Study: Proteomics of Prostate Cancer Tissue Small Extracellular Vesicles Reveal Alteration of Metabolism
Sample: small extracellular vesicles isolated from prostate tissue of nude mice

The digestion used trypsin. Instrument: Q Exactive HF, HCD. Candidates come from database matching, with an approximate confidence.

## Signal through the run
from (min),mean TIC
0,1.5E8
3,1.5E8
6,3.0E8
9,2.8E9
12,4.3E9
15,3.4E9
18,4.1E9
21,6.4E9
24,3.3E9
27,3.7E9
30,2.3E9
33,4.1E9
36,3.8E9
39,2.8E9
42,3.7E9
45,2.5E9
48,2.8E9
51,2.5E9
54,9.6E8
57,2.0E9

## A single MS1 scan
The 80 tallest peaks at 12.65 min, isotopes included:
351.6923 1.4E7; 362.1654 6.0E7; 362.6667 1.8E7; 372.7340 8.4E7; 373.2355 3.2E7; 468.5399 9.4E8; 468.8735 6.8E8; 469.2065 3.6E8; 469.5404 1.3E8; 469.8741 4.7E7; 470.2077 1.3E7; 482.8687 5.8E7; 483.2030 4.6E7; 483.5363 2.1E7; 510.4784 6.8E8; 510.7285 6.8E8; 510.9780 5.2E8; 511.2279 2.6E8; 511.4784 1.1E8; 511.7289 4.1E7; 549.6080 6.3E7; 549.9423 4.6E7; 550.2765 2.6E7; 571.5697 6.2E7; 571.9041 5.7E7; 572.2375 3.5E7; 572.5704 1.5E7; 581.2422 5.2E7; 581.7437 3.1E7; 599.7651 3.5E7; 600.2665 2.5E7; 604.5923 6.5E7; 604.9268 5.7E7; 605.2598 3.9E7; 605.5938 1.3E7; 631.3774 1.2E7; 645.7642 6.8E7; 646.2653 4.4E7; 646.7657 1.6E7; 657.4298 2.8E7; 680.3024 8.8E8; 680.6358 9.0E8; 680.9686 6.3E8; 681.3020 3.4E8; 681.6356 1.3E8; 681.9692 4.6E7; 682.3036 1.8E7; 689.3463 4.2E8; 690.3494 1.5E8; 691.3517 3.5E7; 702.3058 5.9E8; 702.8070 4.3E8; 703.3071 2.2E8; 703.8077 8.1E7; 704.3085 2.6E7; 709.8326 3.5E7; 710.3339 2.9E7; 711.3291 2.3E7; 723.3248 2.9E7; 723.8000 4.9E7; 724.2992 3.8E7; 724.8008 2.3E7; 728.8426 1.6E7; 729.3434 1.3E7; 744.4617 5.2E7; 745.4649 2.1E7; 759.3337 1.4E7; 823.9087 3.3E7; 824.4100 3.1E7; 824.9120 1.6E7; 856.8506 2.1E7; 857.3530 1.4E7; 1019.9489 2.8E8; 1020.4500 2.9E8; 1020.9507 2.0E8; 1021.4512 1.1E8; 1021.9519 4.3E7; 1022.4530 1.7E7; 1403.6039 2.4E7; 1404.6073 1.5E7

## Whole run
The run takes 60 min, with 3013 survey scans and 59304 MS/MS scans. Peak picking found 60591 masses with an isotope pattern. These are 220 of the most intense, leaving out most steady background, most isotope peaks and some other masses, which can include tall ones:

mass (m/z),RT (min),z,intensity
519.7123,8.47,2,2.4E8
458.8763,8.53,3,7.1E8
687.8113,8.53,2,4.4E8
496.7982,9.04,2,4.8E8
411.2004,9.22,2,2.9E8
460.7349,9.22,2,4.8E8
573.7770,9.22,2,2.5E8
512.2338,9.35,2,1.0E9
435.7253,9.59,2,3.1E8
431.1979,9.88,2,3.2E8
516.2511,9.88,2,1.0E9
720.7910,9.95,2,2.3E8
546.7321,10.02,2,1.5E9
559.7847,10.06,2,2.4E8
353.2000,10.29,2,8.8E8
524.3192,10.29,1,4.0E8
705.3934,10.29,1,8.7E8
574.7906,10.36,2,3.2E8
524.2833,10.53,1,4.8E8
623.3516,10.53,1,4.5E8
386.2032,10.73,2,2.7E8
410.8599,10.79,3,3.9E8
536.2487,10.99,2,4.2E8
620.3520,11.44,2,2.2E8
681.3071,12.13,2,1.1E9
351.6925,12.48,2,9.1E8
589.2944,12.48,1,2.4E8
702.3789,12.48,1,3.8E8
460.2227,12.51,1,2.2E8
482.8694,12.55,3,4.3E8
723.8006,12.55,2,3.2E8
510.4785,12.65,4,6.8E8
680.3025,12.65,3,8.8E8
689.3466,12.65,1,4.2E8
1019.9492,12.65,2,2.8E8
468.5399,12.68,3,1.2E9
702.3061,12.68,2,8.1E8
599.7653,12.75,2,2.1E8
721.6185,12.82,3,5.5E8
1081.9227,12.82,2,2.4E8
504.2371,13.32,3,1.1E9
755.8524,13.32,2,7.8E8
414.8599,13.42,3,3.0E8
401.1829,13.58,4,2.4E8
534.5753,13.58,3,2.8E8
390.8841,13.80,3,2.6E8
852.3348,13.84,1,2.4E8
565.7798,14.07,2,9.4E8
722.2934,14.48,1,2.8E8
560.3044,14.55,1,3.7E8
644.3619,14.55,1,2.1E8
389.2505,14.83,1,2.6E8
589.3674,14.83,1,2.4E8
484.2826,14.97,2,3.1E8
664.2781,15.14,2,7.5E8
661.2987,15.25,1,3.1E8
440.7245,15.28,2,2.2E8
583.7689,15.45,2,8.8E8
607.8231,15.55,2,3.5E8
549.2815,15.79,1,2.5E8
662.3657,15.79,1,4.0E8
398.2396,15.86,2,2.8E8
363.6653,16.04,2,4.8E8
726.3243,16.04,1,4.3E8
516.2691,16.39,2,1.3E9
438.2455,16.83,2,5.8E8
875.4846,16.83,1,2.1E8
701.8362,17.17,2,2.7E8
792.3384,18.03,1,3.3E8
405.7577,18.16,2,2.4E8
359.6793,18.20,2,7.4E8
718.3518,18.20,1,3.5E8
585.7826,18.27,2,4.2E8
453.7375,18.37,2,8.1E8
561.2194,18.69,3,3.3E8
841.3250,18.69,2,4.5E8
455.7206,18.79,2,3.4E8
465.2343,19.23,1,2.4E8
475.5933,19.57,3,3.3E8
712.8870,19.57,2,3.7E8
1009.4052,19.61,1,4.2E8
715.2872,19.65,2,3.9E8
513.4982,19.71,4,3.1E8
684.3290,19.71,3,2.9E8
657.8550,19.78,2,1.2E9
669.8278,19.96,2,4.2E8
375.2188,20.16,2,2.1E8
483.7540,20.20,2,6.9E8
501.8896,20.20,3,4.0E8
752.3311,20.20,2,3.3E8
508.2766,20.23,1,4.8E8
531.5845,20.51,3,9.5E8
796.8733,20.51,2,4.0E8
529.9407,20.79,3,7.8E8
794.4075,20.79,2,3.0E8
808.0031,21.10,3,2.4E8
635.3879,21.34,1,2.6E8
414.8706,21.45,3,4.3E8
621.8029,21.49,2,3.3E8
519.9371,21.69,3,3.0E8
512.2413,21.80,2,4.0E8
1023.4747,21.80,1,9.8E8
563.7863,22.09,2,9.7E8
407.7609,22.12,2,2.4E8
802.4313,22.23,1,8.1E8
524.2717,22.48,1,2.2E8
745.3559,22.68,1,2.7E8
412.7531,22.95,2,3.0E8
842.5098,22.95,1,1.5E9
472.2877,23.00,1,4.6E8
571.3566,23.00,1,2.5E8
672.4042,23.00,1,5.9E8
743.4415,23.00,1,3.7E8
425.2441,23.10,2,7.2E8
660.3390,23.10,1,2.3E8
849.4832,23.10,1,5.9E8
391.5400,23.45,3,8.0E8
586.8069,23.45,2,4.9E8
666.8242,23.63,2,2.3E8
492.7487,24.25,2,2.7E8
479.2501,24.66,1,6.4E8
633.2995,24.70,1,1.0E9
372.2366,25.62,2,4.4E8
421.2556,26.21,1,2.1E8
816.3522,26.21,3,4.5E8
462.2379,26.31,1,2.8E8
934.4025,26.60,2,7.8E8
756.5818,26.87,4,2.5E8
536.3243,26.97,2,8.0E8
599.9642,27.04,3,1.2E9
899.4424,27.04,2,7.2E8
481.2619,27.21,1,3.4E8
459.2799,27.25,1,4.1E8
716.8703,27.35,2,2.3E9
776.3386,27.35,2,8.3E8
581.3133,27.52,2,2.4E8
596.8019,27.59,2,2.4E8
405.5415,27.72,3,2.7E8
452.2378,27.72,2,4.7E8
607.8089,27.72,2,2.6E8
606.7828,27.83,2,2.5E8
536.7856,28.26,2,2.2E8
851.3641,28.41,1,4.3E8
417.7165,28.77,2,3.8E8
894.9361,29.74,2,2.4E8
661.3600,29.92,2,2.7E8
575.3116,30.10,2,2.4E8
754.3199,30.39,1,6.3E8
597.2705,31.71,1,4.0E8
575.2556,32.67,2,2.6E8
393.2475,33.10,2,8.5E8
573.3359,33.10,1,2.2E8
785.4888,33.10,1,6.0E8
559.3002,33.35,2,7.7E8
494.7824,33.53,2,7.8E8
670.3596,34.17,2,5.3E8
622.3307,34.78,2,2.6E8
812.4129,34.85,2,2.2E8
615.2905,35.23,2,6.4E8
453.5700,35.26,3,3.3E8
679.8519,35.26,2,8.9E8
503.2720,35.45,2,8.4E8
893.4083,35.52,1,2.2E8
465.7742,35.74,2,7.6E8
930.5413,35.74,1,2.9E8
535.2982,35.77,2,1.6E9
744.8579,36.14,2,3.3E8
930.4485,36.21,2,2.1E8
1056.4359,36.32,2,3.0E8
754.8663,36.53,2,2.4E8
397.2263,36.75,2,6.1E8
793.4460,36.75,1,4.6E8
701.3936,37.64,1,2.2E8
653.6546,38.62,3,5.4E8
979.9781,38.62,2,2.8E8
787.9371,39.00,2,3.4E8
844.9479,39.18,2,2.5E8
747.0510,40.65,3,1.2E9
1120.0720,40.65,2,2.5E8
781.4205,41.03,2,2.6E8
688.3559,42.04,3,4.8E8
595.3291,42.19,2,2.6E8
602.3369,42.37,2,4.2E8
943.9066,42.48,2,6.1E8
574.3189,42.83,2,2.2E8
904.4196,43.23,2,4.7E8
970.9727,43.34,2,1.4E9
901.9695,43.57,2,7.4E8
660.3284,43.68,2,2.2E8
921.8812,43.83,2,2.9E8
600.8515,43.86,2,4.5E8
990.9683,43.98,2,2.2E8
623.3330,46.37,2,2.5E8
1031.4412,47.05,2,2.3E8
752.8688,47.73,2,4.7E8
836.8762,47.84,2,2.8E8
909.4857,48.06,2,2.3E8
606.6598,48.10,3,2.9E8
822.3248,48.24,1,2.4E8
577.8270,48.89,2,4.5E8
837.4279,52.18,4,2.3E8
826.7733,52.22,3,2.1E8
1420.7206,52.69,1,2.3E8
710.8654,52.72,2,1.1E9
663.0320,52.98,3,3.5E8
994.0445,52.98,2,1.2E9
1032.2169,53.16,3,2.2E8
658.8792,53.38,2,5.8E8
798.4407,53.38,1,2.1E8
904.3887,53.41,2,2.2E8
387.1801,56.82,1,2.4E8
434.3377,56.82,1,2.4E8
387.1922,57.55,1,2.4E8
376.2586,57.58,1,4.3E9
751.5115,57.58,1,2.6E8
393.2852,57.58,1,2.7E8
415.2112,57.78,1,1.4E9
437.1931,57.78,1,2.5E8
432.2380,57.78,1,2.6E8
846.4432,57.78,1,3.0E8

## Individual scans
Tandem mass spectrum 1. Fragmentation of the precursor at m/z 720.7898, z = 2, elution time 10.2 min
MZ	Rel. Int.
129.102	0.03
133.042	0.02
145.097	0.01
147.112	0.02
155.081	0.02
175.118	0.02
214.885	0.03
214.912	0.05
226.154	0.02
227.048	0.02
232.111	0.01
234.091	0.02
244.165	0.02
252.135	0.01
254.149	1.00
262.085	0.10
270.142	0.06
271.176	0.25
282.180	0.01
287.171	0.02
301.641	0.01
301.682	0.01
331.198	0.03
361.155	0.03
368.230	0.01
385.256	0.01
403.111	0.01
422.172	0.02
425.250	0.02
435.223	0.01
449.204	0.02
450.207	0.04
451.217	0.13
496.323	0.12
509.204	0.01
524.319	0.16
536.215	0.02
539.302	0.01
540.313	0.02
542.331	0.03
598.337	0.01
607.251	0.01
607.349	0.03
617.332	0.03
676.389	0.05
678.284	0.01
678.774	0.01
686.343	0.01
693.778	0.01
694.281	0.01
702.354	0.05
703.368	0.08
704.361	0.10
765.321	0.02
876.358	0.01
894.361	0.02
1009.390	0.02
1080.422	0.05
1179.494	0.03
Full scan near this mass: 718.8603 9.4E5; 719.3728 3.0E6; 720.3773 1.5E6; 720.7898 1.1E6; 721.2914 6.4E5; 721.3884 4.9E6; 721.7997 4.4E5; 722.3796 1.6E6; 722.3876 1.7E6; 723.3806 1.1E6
Sequence: TC(+57.02)VADESAANC(+57.02)DK 90%
Source protein: Albumin (Alb, P07724)
What each peak is: 147.112 [y1], 422.172 [y3], 536.215 [y4], 607.251 [y5], 678.284 [y6], 765.321 [y7], 894.361 [y8], 1009.390 [y9], 1080.422 [y10], 1179.494 [y11], 262.085 [b2], 361.155 [b3], 129.102 [y1-H2O], 876.358 [y8-H2O], 234.091 [a2], 133.042 [immonium C(cam)]

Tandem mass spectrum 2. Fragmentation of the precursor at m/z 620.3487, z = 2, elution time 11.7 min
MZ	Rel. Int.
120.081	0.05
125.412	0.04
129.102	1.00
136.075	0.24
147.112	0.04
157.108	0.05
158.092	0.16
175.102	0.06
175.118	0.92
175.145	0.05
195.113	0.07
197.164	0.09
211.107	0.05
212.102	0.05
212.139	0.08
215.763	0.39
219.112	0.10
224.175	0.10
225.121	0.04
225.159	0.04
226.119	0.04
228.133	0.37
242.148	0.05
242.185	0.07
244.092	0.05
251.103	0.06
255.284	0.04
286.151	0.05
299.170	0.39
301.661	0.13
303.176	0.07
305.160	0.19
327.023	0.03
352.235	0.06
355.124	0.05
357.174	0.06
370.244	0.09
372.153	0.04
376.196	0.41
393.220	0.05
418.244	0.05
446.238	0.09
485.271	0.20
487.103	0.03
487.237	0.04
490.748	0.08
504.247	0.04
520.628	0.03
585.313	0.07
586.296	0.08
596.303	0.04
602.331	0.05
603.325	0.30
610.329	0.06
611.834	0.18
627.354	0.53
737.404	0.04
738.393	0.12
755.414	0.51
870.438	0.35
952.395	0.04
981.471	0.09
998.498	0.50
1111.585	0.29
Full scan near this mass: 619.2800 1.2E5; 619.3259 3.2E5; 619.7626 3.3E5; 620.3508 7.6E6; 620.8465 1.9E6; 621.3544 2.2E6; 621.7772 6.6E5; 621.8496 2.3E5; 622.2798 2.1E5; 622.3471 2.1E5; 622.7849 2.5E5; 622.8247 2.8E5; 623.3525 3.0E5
Sequence: KLQDQPNIQR 90%
Source protein: Pregnancy zone protein (Pzp, Q61838)
What each peak is: 175.118 [y1], 303.176 [y2], 627.354 [y5], 755.414 [y6], 870.438 [y7], 998.498 [y8], 1111.585 [y9], 242.185 [b2], 370.244 [b3], 485.271 [b4], 157.108 [y1-H2O], 158.092 [y1-NH3], 286.151 [y2-NH3], 610.329 [y5-NH3], 738.393 [y6-NH3], 981.471 [y8-NH3], 490.748 [y8-H2O^2], 224.175 [b2-H2O], 225.159 [b2-NH3], 352.235 [b3-H2O], 596.303 [b5-NH3], 611.834 [precursor-NH3^2], 212.102 [internal PN], 226.119 [internal QP], 228.133 [internal NI], 242.148 [internal LQ], 244.092 [internal QD], 357.174 [internal LQD], 372.153 [internal QDQ]

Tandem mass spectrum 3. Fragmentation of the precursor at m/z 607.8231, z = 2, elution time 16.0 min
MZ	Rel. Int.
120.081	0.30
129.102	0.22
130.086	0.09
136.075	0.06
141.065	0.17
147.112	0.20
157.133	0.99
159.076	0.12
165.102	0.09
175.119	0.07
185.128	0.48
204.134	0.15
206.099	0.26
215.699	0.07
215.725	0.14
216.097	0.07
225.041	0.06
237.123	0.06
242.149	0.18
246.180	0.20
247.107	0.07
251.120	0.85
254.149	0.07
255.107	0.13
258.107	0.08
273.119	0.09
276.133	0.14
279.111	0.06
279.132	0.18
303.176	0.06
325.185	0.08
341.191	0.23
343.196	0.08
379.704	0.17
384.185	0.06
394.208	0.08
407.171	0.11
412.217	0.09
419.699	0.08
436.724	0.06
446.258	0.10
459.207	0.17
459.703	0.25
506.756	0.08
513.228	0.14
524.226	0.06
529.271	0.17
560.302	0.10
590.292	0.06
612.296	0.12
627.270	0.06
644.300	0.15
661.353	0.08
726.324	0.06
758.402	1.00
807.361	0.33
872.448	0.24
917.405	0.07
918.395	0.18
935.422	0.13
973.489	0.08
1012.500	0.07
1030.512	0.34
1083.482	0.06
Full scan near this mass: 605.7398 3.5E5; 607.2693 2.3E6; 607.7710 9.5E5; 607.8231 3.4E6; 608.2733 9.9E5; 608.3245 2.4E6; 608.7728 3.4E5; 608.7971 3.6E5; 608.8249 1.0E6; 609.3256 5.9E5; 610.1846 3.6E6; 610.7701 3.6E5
Sequence: ALGTNPTNAEVK 99%
Source protein: Myosin light chain 1/3, skeletal muscle isoform (Myl1, P05977)
What each peak is: 147.112 [y1], 246.180 [y2], 446.258 [y4], 560.302 [y5], 661.353 [y6], 758.402 [y7], 379.704 [y7^2], 872.448 [y8], 436.724 [y8^2], 973.489 [y9], 1030.512 [y10], 185.128 [b2], 242.149 [b3], 343.196 [b4], 129.102 [y1-H2O], 130.086 [y1-NH3], 1012.500 [y10-H2O], 506.756 [y10-H2O^2], 325.185 [b4-H2O], 157.133 [a2], 141.065 [internal GT-H2O], 159.076 [internal GT], 216.097 [internal TN], 255.107 [internal GTN-H2O], 273.119 [internal GTN], 384.185 [internal PTNA], 513.228 [internal PTNAE], 612.296 [internal PTNAEV]

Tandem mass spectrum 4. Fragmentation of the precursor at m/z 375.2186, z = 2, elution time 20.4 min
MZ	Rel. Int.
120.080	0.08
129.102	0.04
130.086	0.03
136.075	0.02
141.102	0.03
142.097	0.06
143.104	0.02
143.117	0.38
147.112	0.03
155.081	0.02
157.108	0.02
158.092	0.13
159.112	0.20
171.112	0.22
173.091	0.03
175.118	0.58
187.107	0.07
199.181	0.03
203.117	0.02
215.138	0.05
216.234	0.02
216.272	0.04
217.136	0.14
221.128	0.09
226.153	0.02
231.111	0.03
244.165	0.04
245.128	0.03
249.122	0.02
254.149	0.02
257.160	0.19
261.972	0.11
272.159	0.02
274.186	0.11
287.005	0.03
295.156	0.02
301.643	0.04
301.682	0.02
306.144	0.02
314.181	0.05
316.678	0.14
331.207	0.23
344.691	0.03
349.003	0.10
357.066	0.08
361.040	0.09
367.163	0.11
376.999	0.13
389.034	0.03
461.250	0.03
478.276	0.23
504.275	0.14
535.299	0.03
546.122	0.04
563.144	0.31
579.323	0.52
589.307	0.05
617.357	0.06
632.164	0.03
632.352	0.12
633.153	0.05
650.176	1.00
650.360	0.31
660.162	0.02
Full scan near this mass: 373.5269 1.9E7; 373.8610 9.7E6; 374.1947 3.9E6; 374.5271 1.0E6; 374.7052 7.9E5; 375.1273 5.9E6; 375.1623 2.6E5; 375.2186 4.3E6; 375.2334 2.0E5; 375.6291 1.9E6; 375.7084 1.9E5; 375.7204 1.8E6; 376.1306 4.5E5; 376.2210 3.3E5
Sequence: VATFGVR 99%
Source protein: Prostatic spermine-binding protein (Sbp, P15501)
What each peak is: 175.118 [y1], 274.186 [y2], 331.207 [y3], 478.276 [y4], 579.323 [y5], 650.360 [y6], 171.112 [b2], 272.159 [b3], 157.108 [y1-H2O], 158.092 [y1-NH3], 257.160 [y2-NH3], 314.181 [y3-NH3], 461.250 [y4-NH3], 632.352 [y6-H2O], 316.678 [y6-H2O^2], 254.149 [b3-H2O], 143.117 [a2], 244.165 [a3], 155.081 [internal AT-H2O], 173.091 [internal AT], 221.128 [internal TF-CO], 231.111 [internal TF-H2O], 249.122 [internal TF], 306.144 [internal TFG], 120.080 [immonium F]

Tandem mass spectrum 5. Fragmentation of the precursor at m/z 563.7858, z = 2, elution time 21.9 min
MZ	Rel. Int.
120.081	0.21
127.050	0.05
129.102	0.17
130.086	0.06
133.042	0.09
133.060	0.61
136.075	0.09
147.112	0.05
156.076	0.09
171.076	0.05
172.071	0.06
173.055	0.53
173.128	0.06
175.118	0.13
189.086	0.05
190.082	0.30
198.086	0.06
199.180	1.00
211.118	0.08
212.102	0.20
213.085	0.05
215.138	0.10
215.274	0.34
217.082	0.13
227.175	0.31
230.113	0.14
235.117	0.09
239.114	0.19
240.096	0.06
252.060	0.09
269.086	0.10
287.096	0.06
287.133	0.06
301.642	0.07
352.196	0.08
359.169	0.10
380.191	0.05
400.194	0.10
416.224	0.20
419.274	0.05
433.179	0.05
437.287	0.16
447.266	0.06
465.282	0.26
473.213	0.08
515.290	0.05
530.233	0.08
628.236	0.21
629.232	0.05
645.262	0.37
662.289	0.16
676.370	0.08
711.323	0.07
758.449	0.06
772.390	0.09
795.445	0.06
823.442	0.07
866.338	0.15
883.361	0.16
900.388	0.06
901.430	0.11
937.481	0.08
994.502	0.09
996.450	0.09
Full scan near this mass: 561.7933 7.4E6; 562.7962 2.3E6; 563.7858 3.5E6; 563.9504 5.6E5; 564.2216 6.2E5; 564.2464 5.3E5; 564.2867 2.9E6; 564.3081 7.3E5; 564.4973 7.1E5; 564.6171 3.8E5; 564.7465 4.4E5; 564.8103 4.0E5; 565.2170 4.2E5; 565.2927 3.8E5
Sequence: IITHPNFNGN 99%
Source protein: Trypsin (P00761, Sus scrofa), a common contaminant
What each peak is: 133.060 [y1], 190.082 [y2], 662.289 [y6], 900.388 [y8], 227.175 [b2], 465.282 [b4], 676.370 [b6], 823.442 [b7], 937.481 [b8], 994.502 [b9], 172.071 [y2-H2O], 173.055 [y2-NH3], 287.096 [y3-NH3], 433.179 [y4-H2O], 645.262 [y6-NH3], 883.361 [y8-NH3], 996.450 [y9-NH3], 447.266 [b4-H2O], 199.180 [a2], 437.287 [a4], 795.445 [a7], 211.118 [internal TH-CO], 212.102 [internal PN], 215.138 [internal IT], 235.117 [internal HP], 239.114 [internal TH], 352.196 [internal ITH], 359.169 [internal PNF], 473.213 [internal PNFN], 530.233 [internal PNFNG], 120.081 [immonium F]

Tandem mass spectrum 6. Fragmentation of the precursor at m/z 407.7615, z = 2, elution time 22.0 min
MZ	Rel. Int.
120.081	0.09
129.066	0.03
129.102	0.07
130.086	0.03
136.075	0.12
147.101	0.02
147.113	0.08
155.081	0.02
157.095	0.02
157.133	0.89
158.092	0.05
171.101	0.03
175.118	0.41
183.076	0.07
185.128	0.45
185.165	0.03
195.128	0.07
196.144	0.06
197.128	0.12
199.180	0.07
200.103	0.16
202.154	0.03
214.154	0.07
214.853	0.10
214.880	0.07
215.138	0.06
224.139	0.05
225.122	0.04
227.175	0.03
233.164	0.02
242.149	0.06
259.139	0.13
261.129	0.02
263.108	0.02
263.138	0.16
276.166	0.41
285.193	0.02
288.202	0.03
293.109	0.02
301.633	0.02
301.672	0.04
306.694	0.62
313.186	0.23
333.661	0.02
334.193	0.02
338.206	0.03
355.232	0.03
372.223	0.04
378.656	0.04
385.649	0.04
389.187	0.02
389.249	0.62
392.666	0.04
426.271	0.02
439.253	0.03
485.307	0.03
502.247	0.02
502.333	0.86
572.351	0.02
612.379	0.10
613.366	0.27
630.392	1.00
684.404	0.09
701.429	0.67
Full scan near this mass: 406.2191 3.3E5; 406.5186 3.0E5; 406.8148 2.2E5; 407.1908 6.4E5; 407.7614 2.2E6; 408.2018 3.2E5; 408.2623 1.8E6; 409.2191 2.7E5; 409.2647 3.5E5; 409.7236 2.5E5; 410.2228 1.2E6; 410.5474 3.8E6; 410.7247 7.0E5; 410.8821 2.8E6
Sequence: LAQLITR 50%; else LAQIITR 50%
The I/L forms fit the peaks equally well.
Source protein: Myosin-4 (Myh4, Q5SX39) (or a close relative)
What each peak is for the leading candidate: 175.118 [y1], 276.166 [y2], 389.249 [y3], 502.333 [y4], 630.392 [y5], 701.429 [y6], 185.128 [b2], 313.186 [b3], 426.271 [b4], 158.092 [y1-NH3], 259.139 [y2-NH3], 372.223 [y3-NH3], 485.307 [y4-NH3], 612.379 [y5-H2O], 613.366 [y5-NH3], 306.694 [y5-H2O^2], 684.404 [y6-NH3], 157.133 [a2], 285.193 [a3], 197.128 [internal IT-H2O], 199.180 [internal LI-CO], 200.103 [internal AQ], 214.154 [internal QL-CO], 215.138 [internal IT], 227.175 [internal LI], 242.149 [internal QL], 355.232 [internal QLI]

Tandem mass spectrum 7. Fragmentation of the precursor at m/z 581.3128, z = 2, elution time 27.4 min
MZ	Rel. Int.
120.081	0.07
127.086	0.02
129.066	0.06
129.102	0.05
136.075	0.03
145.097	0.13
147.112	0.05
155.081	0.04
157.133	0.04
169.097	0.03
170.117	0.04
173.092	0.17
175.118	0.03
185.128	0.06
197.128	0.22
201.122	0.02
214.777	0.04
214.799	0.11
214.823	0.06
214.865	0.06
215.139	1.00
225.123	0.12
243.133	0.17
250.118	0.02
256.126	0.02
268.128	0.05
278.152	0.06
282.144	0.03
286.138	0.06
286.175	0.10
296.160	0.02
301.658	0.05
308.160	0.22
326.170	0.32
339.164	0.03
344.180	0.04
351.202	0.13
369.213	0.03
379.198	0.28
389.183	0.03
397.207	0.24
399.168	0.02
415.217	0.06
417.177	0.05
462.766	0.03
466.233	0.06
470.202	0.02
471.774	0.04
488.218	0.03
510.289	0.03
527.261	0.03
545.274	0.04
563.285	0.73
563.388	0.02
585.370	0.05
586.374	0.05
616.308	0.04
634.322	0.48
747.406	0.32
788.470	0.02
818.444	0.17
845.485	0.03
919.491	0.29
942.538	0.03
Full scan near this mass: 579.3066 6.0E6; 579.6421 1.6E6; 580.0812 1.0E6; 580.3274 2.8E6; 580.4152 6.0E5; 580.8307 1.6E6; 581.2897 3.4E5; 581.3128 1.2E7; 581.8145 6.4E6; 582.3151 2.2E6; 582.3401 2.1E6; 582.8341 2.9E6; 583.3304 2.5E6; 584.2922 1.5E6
Sequence: EITALAPSTMK 99%
Source protein: Actin, alpha skeletal muscle (Acta1, P68134) (or a close relative)
What each peak is: 147.112 [y1], 278.152 [y2], 379.198 [y3], 466.233 [y4], 563.285 [y5], 282.144 [y5^2], 634.322 [y6], 747.406 [y7], 818.444 [y8], 919.491 [y9], 243.133 [b2], 344.180 [b3], 415.217 [b4], 129.102 [y1-H2O], 545.274 [y5-H2O], 616.308 [y6-H2O], 225.123 [b2-H2O], 326.170 [b3-H2O], 397.207 [b4-H2O], 510.289 [b5-H2O], 215.139 [a2], 145.097 [internal TA-CO], 155.081 [internal TA-H2O], 157.133 [internal AL-CO], 169.097 [internal AP], 173.092 [internal TA], 185.128 [internal AL], 268.128 [internal PST-H2O], 286.138 [internal PST], 286.175 [internal ITA], 369.213 [internal LAPS], 417.177 [internal PSTM]

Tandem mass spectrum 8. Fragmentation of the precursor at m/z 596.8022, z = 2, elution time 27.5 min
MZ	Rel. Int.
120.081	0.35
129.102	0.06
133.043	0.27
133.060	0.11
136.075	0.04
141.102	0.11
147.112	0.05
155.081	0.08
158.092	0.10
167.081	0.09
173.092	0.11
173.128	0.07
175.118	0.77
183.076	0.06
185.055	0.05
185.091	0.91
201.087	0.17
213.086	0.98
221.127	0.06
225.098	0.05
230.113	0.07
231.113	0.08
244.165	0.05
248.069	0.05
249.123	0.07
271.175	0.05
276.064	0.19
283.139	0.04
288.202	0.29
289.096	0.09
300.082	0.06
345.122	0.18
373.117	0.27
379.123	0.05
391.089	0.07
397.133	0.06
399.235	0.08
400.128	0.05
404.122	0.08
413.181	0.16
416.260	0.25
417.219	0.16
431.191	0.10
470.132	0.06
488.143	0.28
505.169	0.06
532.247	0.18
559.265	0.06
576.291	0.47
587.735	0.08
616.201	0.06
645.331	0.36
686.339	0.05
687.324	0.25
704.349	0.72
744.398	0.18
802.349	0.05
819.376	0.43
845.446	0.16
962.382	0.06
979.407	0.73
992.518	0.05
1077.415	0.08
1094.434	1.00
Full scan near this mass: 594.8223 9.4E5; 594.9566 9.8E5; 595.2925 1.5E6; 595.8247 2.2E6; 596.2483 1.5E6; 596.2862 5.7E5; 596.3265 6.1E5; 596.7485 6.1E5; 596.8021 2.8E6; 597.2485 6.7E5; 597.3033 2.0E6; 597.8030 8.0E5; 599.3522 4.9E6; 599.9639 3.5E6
Sequence: EAFTVIDQNR 99%
Source protein: Myosin regulatory light chain 11 (Myl11, P97457)
What each peak is: 175.118 [y1], 417.219 [y3], 532.247 [y4], 645.331 [y5], 744.398 [y6], 845.446 [y7], 992.518 [y8], 201.087 [b2], 158.092 [y1-NH3], 183.076 [b2-H2O], 431.191 [b4-H2O], 173.092 [a2], 120.081 [immonium F]

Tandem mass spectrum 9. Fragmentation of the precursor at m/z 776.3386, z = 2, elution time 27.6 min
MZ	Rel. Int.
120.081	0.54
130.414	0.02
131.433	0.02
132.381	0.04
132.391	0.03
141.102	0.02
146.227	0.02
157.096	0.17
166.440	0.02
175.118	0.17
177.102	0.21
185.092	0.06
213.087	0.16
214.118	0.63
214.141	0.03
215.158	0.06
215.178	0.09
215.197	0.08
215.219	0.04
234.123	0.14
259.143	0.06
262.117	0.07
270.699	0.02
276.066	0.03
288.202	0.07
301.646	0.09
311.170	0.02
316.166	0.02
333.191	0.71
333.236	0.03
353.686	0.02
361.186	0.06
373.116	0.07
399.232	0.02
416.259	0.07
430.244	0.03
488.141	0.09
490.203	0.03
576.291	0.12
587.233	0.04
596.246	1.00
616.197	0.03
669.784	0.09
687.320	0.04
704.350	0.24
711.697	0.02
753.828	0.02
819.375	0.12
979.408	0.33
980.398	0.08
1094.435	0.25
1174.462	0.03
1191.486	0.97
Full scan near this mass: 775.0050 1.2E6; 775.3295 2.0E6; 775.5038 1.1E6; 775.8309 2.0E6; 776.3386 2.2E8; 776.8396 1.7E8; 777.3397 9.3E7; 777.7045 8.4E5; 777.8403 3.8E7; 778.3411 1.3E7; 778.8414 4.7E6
Sequence: VGGFPDC(+57.02)DQC(+57.02)QLR 99%
Source protein: Mucin-2 (Fcgbpl1, E9PVG8)
What each peak is: 175.118 [y1], 288.202 [y2], 416.259 [y3], 576.291 [y4], 704.350 [y5], 819.375 [y6], 979.408 [y7], 490.203 [y7^2], 1094.435 [y8], 1191.486 [y9], 596.246 [y9^2], 669.784 [y10^2], 157.096 [b2], 214.118 [b3], 361.186 [b4], 399.232 [y3-NH3], 687.320 [y5-NH3], 1174.462 [y9-NH3], 333.191 [a4], 185.092 [internal PD-CO], 213.087 [internal PD], 262.117 [internal GGF], 276.066 [internal DC(+57.02)], 373.116 [internal PDC(+57.02)], 488.141 [internal PDC(+57.02)D], 616.197 [internal PDC(+57.02)DQ], 120.081 [immonium F]

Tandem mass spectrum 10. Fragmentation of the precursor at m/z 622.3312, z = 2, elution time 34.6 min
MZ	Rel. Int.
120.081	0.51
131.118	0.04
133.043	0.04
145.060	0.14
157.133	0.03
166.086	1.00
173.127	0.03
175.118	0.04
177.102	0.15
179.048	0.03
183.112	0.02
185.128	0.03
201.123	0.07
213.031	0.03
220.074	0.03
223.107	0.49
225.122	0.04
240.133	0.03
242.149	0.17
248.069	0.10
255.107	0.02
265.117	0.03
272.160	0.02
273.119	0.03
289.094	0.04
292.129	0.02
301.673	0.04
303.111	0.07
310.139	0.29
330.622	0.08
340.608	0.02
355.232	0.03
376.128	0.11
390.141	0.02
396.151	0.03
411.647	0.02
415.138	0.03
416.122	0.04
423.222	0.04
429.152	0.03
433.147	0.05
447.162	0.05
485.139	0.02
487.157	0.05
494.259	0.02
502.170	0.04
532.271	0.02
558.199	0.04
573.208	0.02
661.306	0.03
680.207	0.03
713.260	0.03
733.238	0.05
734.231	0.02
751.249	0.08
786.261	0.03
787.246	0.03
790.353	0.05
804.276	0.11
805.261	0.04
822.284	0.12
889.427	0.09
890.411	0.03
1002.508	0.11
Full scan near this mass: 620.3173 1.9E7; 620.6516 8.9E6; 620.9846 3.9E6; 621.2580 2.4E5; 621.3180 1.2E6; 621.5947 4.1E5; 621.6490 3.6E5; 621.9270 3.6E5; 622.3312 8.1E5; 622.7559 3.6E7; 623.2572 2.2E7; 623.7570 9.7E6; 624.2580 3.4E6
Sequence: IQLVEEELDR 90%
Source protein: Tropomyosin alpha-1 chain (Tpm1, P58771) (or a close relative)
What each peak is: 175.118 [y1], 532.271 [y4], 661.306 [y5], 790.353 [y6], 889.427 [y7], 1002.508 [y8], 242.149 [b2], 355.232 [b3], 273.119 [y2-NH3], 225.122 [b2-NH3]

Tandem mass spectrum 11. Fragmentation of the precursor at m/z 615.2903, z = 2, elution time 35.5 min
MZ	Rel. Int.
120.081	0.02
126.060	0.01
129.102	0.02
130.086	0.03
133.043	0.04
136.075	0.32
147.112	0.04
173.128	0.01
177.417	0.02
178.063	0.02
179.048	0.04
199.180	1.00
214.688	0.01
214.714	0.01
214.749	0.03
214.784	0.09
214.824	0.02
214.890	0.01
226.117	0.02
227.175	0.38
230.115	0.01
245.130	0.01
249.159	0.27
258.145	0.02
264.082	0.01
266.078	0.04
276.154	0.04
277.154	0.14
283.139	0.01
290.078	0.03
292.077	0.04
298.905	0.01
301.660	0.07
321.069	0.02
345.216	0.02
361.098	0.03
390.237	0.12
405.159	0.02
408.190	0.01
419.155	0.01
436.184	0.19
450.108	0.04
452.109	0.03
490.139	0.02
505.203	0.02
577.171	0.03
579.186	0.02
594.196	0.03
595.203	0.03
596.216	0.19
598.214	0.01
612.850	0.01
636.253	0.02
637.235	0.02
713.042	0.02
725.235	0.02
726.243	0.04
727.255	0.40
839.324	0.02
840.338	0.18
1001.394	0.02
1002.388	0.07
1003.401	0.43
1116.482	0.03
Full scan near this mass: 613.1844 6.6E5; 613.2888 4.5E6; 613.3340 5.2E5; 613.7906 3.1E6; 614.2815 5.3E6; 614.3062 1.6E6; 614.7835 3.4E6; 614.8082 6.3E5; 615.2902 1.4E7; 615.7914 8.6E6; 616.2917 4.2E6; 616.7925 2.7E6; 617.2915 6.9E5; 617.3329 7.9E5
Sequence: LIYIMC(+57.02)C(+57.02)EK 99%
Source protein: Prostate and testis expressed protein 4 (Pate4, Q09098)
What each peak is: 147.112 [y1], 276.154 [y2], 436.184 [y3], 596.216 [y4], 727.255 [y5], 840.338 [y6], 1003.401 [y7], 1116.482 [y8], 227.175 [b2], 390.237 [b3], 129.102 [y1-H2O], 130.086 [y1-NH3], 258.145 [y2-H2O], 419.155 [y3-NH3], 579.186 [y4-NH3], 199.180 [a2], 245.130 [internal IM], 249.159 [internal IY-CO], 264.082 [internal MC(+57.02)-CO], 277.154 [internal IY], 290.078 [internal C(+57.02)E], 292.077 [internal MC(+57.02)], 321.069 [internal C(+57.02)C(+57.02)], 405.159 [internal IMC(+57.02)], 450.108 [internal C(+57.02)C(+57.02)E], 452.109 [internal MC(+57.02)C(+57.02)], 133.043 [immonium C(cam)], 136.075 [immonium Y]

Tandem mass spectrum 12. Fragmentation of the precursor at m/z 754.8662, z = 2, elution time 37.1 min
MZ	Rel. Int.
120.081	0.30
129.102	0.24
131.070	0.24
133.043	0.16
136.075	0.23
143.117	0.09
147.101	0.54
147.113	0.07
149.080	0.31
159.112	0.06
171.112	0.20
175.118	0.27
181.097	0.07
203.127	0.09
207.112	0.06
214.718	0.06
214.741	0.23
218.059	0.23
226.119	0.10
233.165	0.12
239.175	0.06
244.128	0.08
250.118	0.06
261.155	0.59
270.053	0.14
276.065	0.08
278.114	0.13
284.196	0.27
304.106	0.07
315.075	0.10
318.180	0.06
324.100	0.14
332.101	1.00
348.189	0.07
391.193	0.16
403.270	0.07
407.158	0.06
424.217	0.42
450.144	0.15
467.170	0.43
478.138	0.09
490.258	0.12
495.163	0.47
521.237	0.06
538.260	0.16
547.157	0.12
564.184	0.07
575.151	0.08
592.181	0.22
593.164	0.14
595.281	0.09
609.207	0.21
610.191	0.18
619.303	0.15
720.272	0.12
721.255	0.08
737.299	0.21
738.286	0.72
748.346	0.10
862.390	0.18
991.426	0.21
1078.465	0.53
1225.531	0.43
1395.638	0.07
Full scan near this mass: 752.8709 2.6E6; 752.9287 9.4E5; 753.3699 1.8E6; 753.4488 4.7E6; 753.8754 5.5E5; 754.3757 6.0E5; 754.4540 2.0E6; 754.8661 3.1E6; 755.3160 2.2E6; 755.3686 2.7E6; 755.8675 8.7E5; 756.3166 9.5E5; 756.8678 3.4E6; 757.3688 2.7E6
Sequence: IGIFSENEEVTDR 99%
Source protein: Sarcoplasmic/endoplasmic reticulum calcium ATPase 1 (Atp2a1, Q8R429)
What each peak is: 175.118 [y1], 391.193 [y3], 490.258 [y4], 619.303 [y5], 748.346 [y6], 862.390 [y7], 991.426 [y8], 1078.465 [y9], 1225.531 [y10], 1395.638 [y12], 171.112 [b2], 284.196 [b3], 143.117 [a2], 318.180 [internal GIF], 348.189 [internal IFS], 120.081 [immonium F]

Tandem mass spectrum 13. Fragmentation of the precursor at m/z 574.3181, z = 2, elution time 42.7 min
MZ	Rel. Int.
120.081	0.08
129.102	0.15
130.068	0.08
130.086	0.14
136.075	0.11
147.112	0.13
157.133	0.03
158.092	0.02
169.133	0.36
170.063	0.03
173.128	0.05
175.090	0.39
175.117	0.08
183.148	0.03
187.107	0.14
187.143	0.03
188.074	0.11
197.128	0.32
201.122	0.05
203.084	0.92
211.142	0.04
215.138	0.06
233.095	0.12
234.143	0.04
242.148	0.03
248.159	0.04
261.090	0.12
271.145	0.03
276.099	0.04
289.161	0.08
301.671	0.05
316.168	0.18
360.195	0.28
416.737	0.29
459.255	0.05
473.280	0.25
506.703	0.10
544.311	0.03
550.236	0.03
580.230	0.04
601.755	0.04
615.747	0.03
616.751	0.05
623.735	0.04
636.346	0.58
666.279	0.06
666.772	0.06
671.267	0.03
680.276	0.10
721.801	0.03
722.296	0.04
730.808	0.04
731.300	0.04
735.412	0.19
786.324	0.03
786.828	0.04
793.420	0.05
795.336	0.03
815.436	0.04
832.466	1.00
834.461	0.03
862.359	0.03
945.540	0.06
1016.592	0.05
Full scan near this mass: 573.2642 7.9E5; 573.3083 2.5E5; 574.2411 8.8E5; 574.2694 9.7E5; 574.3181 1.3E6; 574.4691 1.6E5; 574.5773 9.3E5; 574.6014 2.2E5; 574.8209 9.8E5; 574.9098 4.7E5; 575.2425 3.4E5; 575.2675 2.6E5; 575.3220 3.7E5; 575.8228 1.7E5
Sequence: MALKQISSNR 90%
Source protein: S-formylglutathione hydrolase (Esd, Q9R0P3)
What each peak is: 175.117 [y1], 289.161 [y2], 832.466 [y7], 416.737 [y7^2], 945.540 [y8], 473.280 [y8^2], 1016.592 [y9], 203.084 [b2], 316.168 [b3], 158.092 [y1-NH3], 815.436 [y7-NH3], 175.090 [a2], 173.128 [internal IS-CO], 201.122 [internal IS], 242.148 [internal QI]

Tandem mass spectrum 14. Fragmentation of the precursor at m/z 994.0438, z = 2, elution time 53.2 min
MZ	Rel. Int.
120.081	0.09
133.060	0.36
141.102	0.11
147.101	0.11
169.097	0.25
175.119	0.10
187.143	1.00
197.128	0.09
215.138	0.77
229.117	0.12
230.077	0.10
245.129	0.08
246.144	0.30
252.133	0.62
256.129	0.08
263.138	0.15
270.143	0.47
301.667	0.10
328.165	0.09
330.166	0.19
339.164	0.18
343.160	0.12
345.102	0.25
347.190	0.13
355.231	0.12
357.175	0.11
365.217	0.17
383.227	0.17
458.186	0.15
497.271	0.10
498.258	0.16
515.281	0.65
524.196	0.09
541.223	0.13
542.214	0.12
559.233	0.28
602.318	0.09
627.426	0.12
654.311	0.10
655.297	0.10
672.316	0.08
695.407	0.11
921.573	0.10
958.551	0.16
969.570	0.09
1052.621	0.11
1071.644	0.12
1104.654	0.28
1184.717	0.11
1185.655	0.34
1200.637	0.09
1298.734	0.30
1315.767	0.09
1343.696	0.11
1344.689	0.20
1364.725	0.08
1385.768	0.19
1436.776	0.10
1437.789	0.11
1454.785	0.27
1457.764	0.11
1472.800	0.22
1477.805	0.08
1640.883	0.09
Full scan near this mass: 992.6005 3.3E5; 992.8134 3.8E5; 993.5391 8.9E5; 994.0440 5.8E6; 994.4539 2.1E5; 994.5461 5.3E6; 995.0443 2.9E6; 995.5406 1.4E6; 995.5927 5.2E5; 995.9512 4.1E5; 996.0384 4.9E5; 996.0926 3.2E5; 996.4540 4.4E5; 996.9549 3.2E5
Sequence: TLDNDIMLIKLSSPVTLN 99%
Source protein: trypsin (Try10, Q792Z1)
What each peak is: 133.060 [y1], 246.144 [y2], 347.190 [y3], 958.551 [y9], 1071.644 [y10], 1184.717 [y11], 1315.767 [y12], 215.138 [b2], 330.166 [b3], 559.233 [b5], 672.316 [b6], 1640.883 [b15], 229.117 [y2-NH3], 1298.734 [y12-NH3], 197.128 [b2-H2O], 541.223 [b5-H2O], 654.311 [b6-H2O], 655.297 [b6-NH3], 187.143 [a2], 343.160 [internal LDN], 345.102 [internal DND], 458.186 [internal LDND]

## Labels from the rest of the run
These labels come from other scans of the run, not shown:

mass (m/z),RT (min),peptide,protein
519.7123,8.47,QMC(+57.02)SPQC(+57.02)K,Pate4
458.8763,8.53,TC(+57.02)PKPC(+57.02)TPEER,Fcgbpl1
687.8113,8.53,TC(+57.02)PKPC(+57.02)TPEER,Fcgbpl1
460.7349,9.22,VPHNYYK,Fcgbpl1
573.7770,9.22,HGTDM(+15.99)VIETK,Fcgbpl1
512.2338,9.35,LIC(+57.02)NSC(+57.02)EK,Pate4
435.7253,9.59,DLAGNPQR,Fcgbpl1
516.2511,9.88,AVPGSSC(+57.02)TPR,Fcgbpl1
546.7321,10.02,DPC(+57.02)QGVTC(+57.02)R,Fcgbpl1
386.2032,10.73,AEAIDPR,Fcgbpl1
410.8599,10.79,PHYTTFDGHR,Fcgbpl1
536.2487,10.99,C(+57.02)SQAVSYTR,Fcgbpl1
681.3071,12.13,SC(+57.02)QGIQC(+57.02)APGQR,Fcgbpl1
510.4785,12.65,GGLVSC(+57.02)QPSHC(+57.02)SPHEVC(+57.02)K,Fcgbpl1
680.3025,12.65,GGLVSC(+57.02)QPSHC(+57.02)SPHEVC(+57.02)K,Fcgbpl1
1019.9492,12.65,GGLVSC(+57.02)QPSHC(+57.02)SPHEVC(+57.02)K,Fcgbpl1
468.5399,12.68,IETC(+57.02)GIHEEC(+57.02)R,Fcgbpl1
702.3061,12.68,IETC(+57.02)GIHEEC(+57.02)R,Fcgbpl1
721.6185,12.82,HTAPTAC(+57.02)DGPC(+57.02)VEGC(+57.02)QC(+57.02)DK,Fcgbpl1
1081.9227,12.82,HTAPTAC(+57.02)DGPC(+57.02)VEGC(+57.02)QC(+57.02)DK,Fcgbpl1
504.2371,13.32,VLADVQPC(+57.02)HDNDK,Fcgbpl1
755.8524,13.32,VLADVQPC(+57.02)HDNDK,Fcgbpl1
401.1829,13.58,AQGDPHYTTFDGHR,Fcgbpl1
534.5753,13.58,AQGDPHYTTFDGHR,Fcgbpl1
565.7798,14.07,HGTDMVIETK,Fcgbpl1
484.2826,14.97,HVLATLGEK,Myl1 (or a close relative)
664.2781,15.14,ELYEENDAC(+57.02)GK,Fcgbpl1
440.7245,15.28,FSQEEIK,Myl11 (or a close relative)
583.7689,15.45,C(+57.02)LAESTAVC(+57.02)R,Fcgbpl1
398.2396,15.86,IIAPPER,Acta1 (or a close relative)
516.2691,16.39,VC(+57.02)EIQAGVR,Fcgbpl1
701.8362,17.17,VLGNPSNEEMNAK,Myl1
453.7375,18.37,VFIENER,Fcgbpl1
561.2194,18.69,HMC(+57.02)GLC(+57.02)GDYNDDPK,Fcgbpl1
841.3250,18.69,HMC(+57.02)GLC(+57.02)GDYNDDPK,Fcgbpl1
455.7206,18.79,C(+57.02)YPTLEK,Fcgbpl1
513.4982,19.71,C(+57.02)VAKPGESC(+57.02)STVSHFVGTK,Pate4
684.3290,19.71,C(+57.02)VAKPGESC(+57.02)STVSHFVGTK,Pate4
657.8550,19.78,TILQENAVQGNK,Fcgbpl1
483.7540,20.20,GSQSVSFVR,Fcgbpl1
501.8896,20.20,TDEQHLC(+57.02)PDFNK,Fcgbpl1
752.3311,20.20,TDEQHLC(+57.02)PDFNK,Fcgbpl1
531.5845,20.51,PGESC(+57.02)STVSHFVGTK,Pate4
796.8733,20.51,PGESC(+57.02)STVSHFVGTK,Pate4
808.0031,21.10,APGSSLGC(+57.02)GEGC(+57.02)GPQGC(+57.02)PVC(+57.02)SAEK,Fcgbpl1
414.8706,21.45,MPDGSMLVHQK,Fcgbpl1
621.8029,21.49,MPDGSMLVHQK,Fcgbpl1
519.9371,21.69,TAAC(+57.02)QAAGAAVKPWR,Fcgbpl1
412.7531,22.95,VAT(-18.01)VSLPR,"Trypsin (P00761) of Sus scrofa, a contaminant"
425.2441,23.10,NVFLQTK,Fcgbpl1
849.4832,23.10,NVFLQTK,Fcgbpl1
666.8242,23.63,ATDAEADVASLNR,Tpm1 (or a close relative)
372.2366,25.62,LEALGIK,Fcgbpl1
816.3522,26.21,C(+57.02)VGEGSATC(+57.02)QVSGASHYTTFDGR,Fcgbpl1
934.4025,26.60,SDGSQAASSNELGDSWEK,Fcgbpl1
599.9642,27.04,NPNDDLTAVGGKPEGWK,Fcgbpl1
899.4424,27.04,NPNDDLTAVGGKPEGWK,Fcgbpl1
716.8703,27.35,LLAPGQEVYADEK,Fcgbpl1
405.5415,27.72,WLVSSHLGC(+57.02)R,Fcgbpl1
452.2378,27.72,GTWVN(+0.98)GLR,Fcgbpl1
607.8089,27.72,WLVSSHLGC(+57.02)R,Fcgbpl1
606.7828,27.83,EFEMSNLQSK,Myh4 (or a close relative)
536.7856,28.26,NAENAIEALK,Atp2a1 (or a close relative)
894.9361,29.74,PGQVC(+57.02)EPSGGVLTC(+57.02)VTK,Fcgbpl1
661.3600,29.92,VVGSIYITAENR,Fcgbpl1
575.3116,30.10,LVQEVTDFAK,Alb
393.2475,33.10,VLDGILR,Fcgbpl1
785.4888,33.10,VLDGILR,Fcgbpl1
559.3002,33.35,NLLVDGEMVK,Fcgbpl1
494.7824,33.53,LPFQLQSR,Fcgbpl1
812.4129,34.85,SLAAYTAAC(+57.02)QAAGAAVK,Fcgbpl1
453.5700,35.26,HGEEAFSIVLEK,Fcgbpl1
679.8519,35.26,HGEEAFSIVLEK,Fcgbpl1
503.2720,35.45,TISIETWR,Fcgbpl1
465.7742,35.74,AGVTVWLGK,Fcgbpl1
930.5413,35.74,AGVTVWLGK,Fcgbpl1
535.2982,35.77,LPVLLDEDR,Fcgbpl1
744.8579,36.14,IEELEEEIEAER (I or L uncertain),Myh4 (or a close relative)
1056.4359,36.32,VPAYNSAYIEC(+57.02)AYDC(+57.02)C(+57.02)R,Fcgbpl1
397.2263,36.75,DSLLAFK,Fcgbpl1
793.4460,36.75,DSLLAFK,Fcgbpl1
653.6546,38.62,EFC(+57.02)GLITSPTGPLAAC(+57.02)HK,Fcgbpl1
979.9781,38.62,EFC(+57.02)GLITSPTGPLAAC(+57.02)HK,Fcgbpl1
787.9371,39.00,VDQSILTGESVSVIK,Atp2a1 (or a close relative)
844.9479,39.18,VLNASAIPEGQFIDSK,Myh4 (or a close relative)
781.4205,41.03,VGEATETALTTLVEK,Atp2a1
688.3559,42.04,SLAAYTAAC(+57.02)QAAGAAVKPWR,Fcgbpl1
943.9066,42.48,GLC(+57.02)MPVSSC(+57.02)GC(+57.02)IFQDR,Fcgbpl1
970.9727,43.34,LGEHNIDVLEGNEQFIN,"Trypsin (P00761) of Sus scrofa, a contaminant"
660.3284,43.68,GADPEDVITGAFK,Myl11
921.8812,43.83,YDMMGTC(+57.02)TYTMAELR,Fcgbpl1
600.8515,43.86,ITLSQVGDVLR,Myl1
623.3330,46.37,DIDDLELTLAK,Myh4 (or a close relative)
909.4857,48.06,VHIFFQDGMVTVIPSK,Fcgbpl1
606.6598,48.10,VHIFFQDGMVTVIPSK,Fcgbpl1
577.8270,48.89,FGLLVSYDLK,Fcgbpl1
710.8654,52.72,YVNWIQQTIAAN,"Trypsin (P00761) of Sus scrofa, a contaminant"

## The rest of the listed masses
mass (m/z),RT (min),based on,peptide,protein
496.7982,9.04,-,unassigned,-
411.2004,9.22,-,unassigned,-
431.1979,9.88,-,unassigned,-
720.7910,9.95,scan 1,TC(+57.02)VADESAANC(+57.02)DK,Alb
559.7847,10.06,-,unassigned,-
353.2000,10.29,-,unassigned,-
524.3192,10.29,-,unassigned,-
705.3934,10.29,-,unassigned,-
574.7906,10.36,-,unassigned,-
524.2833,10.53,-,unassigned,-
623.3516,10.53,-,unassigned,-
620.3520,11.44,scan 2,KLQDQPNIQR,Pzp
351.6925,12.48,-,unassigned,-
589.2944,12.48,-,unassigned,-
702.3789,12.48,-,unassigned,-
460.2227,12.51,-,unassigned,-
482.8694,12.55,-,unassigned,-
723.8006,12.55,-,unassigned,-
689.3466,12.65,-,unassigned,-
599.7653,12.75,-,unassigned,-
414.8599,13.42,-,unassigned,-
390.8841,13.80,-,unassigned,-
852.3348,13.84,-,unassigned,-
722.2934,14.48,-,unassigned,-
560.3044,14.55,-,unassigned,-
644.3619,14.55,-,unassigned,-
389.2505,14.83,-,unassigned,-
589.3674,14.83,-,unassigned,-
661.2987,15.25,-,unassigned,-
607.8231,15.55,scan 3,ALGTNPTNAEVK,Myl1
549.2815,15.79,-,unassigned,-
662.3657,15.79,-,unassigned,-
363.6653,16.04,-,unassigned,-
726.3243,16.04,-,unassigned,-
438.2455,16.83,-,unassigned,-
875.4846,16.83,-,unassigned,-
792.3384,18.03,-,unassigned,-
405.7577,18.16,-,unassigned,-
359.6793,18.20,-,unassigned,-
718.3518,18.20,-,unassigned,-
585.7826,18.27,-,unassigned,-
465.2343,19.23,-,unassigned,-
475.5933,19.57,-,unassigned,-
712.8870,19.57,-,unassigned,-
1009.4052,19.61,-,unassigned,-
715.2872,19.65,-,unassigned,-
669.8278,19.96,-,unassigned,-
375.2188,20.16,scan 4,VATFGVR,Sbp
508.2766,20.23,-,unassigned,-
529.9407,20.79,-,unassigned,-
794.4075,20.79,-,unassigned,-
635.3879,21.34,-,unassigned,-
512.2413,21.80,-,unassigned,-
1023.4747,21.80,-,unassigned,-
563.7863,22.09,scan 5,IITHPNFNGN,"Trypsin (P00761) of Sus scrofa, a contaminant"
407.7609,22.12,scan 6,LAQLITR (I or L uncertain),Myh4 (or a close relative)
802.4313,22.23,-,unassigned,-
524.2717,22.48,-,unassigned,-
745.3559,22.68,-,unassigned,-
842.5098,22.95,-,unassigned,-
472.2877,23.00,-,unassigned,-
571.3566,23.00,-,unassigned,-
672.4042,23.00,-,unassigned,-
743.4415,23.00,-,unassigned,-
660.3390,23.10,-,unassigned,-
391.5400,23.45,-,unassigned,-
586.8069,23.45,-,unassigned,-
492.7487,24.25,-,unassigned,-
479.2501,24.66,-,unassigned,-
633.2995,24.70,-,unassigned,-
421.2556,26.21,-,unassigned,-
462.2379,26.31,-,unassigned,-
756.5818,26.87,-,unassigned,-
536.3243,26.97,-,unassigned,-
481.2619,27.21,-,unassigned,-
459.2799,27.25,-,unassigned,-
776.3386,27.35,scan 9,VGGFPDC(+57.02)DQC(+57.02)QLR,Fcgbpl1
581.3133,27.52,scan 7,EITALAPSTMK,Acta1 (or a close relative)
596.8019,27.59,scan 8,EAFTVIDQNR,Myl11
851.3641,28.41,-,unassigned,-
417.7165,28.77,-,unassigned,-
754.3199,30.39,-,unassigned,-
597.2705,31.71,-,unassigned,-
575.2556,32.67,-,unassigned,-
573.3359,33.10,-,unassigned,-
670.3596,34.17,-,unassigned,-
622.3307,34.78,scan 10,IQLVEEELDR,Tpm1 (or a close relative)
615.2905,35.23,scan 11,LIYIMC(+57.02)C(+57.02)EK,Pate4
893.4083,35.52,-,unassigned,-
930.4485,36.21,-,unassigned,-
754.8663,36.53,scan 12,IGIFSENEEVTDR,Atp2a1
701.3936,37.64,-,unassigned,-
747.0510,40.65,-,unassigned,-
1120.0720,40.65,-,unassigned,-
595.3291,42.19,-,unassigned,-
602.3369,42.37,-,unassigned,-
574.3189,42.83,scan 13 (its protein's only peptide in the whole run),MALKQISSNR,Esd (rests on one peptide)
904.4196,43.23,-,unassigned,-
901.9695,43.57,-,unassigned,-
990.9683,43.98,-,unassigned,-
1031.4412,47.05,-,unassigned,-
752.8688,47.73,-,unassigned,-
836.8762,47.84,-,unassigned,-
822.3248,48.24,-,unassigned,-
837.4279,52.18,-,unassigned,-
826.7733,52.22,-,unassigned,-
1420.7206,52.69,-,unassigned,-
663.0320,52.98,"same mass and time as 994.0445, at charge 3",TLDNDIMLIKLSSPVTLN,Try10
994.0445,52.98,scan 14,TLDNDIMLIKLSSPVTLN,Try10
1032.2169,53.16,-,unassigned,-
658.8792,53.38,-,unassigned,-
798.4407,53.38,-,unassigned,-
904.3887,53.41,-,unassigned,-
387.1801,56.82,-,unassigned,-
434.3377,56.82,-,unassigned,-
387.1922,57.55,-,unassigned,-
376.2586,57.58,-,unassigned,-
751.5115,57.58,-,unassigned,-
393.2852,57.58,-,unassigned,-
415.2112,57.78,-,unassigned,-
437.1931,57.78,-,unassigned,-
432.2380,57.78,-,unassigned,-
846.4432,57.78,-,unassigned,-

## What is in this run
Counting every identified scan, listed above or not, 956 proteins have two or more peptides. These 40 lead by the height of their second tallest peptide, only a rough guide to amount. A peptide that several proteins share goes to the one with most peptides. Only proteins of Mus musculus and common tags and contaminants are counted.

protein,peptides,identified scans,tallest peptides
"Mucin-2 (Fcgbpl1, E9PVG8)",675,1760,2.3E9 1.6E9 1.5E9
"Trypsin (P00761, Sus scrofa), a common contaminant",38,110,3.7E9 1.4E9 1.1E9
"Prostate and testis expressed protein 4 (Pate4, Q09098)",24,66,1.0E9 9.5E8 6.4E8
"Myosin light chain 1/3, skeletal muscle isoform (Myl1, P05977)",49,111,4.5E8 3.5E8 3.1E8
"Actin, alpha skeletal muscle (Acta1, P68134)",69,126,2.8E8 2.7E8 2.4E8
"Sarcoplasmic/endoplasmic reticulum calcium ATPase 1 (Atp2a1, Q8R429)",107,270,3.4E8 2.6E8 2.4E8
"Myosin-4 (Myh4, Q5SX39)",274,574,3.3E8 2.5E8 2.5E8
"Myosin regulatory light chain 11 (Myl11, P97457)",38,107,3.2E8 2.4E8 2.2E8
"Albumin (Alb, P07724)",75,150,2.4E8 2.3E8 1.9E8
"Tropomyosin alpha-1 chain (Tpm1, P58771)",39,63,2.6E8 2.3E8 1.0E8
"trypsin (Try10, Q792Z1)",5,10,1.2E9 2.1E8 4.3E7
"Myosin light polypeptide 6 (Myl6, Q60605)",20,32,2.3E8 1.9E8 9.6E7
"Fructose-bisphosphate aldolase A (Aldoa, P05064)",52,92,1.8E8 1.7E8 1.5E8
"CUB and zona pellucida-like domain-containing protein 1 (Cuzd1, P70412)",41,73,1.8E8 1.4E8 1.3E8
"Prostatic spermine-binding protein (Sbp, P15501)",18,36,2.1E8 1.4E8 8.1E7
"Ferritin light chain 1 (Ftl1, P29391)",36,75,1.4E8 1.2E8 8.6E7
"Pregnancy zone protein (Pzp, Q61838)",147,243,2.2E8 1.1E8 9.1E7
"Actin, cytoplasmic 1 (Actb, P60710)",25,47,1.3E8 1.1E8 8.2E7
"Immunoglobulin heavy constant mu (Ighm, P01872)",37,84,1.5E8 1.0E8 9.6E7
"Prostate and testis expressed protein 14 (Pate14, Q3UN54)",8,13,2.0E8 9.8E7 2.9E6
"Ferritin heavy chain (Fth1, P09528)",25,33,1.1E8 9.3E7 7.8E7
"Beta-microseminoprotein (Msmb, O08540)",10,20,1.6E8 8.6E7 2.8E7
"Tropomyosin beta chain (Tpm2, P58774)",14,20,1.2E8 8.4E7 5.9E7
"Prolactin-induced protein (Sva, E9PX96)",3,9,1.2E8 8.3E7 6.3E6
"Myosin regulatory light polypeptide 9 (Myl9, Q9CQ19)",21,45,1.0E8 8.1E7 6.7E7
"Hemoglobin subunit beta-1 (Hbb-b1, P02088)",28,45,9.5E7 8.0E7 7.4E7
"Parvalbumin alpha (Pvalb, P32848)",15,20,9.9E7 7.7E7 5.4E7
"Keratin, type I cytoskeletal 10 (KRT10, P13645, Homo sapiens), a common contaminant",32,44,7.5E7 7.4E7 5.4E7
"Pyruvate kinase PKM (Pkm, P52480)",52,89,1.0E8 7.3E7 6.7E7
"Serine protease inhibitor Kazal-type 1 (Spink1, P09036)",6,14,1.1E8 7.3E7 3.6E7
"Myosin-11 (Myh11, O08638)",107,145,7.3E7 6.8E7 5.7E7
"Creatine kinase M-type (Ckm, P07310)",37,66,1.0E8 6.4E7 4.7E7
"Ubiquitin-ribosomal protein eS31 fusion protein (Rps27a, P62983) (or a close relative)",6,11,6.3E7 5.5E7 1.6E7
"L-lactate dehydrogenase A chain (Ldha, P06151)",26,37,6.2E7 5.4E7 5.3E7
"Beta-enolase (Eno3, P21550)",31,53,6.8E7 5.3E7 4.5E7
Anti-human Langerin 2G3 lambda chain (G0YP42),13,29,7.9E7 5.3E7 3.6E7
"ENSMUSG00000076577 protein (Igkv8-30, Q52L64)",15,22,6.4E7 5.3E7 1.8E7
"Protein-glutamine gamma-glutamyltransferase 4 (Tgm4, Q8BZH1)",56,96,5.3E7 5.1E7 3.9E7
"Serine protease inhibitor kazal-like protein, minor form (Spinkl, Q8CEK3)",9,22,5.8E7 5.1E7 3.5E7
"Hemoglobin subunit alpha (Hba, P01942)",23,34,5.3E7 4.0E7 3.9E7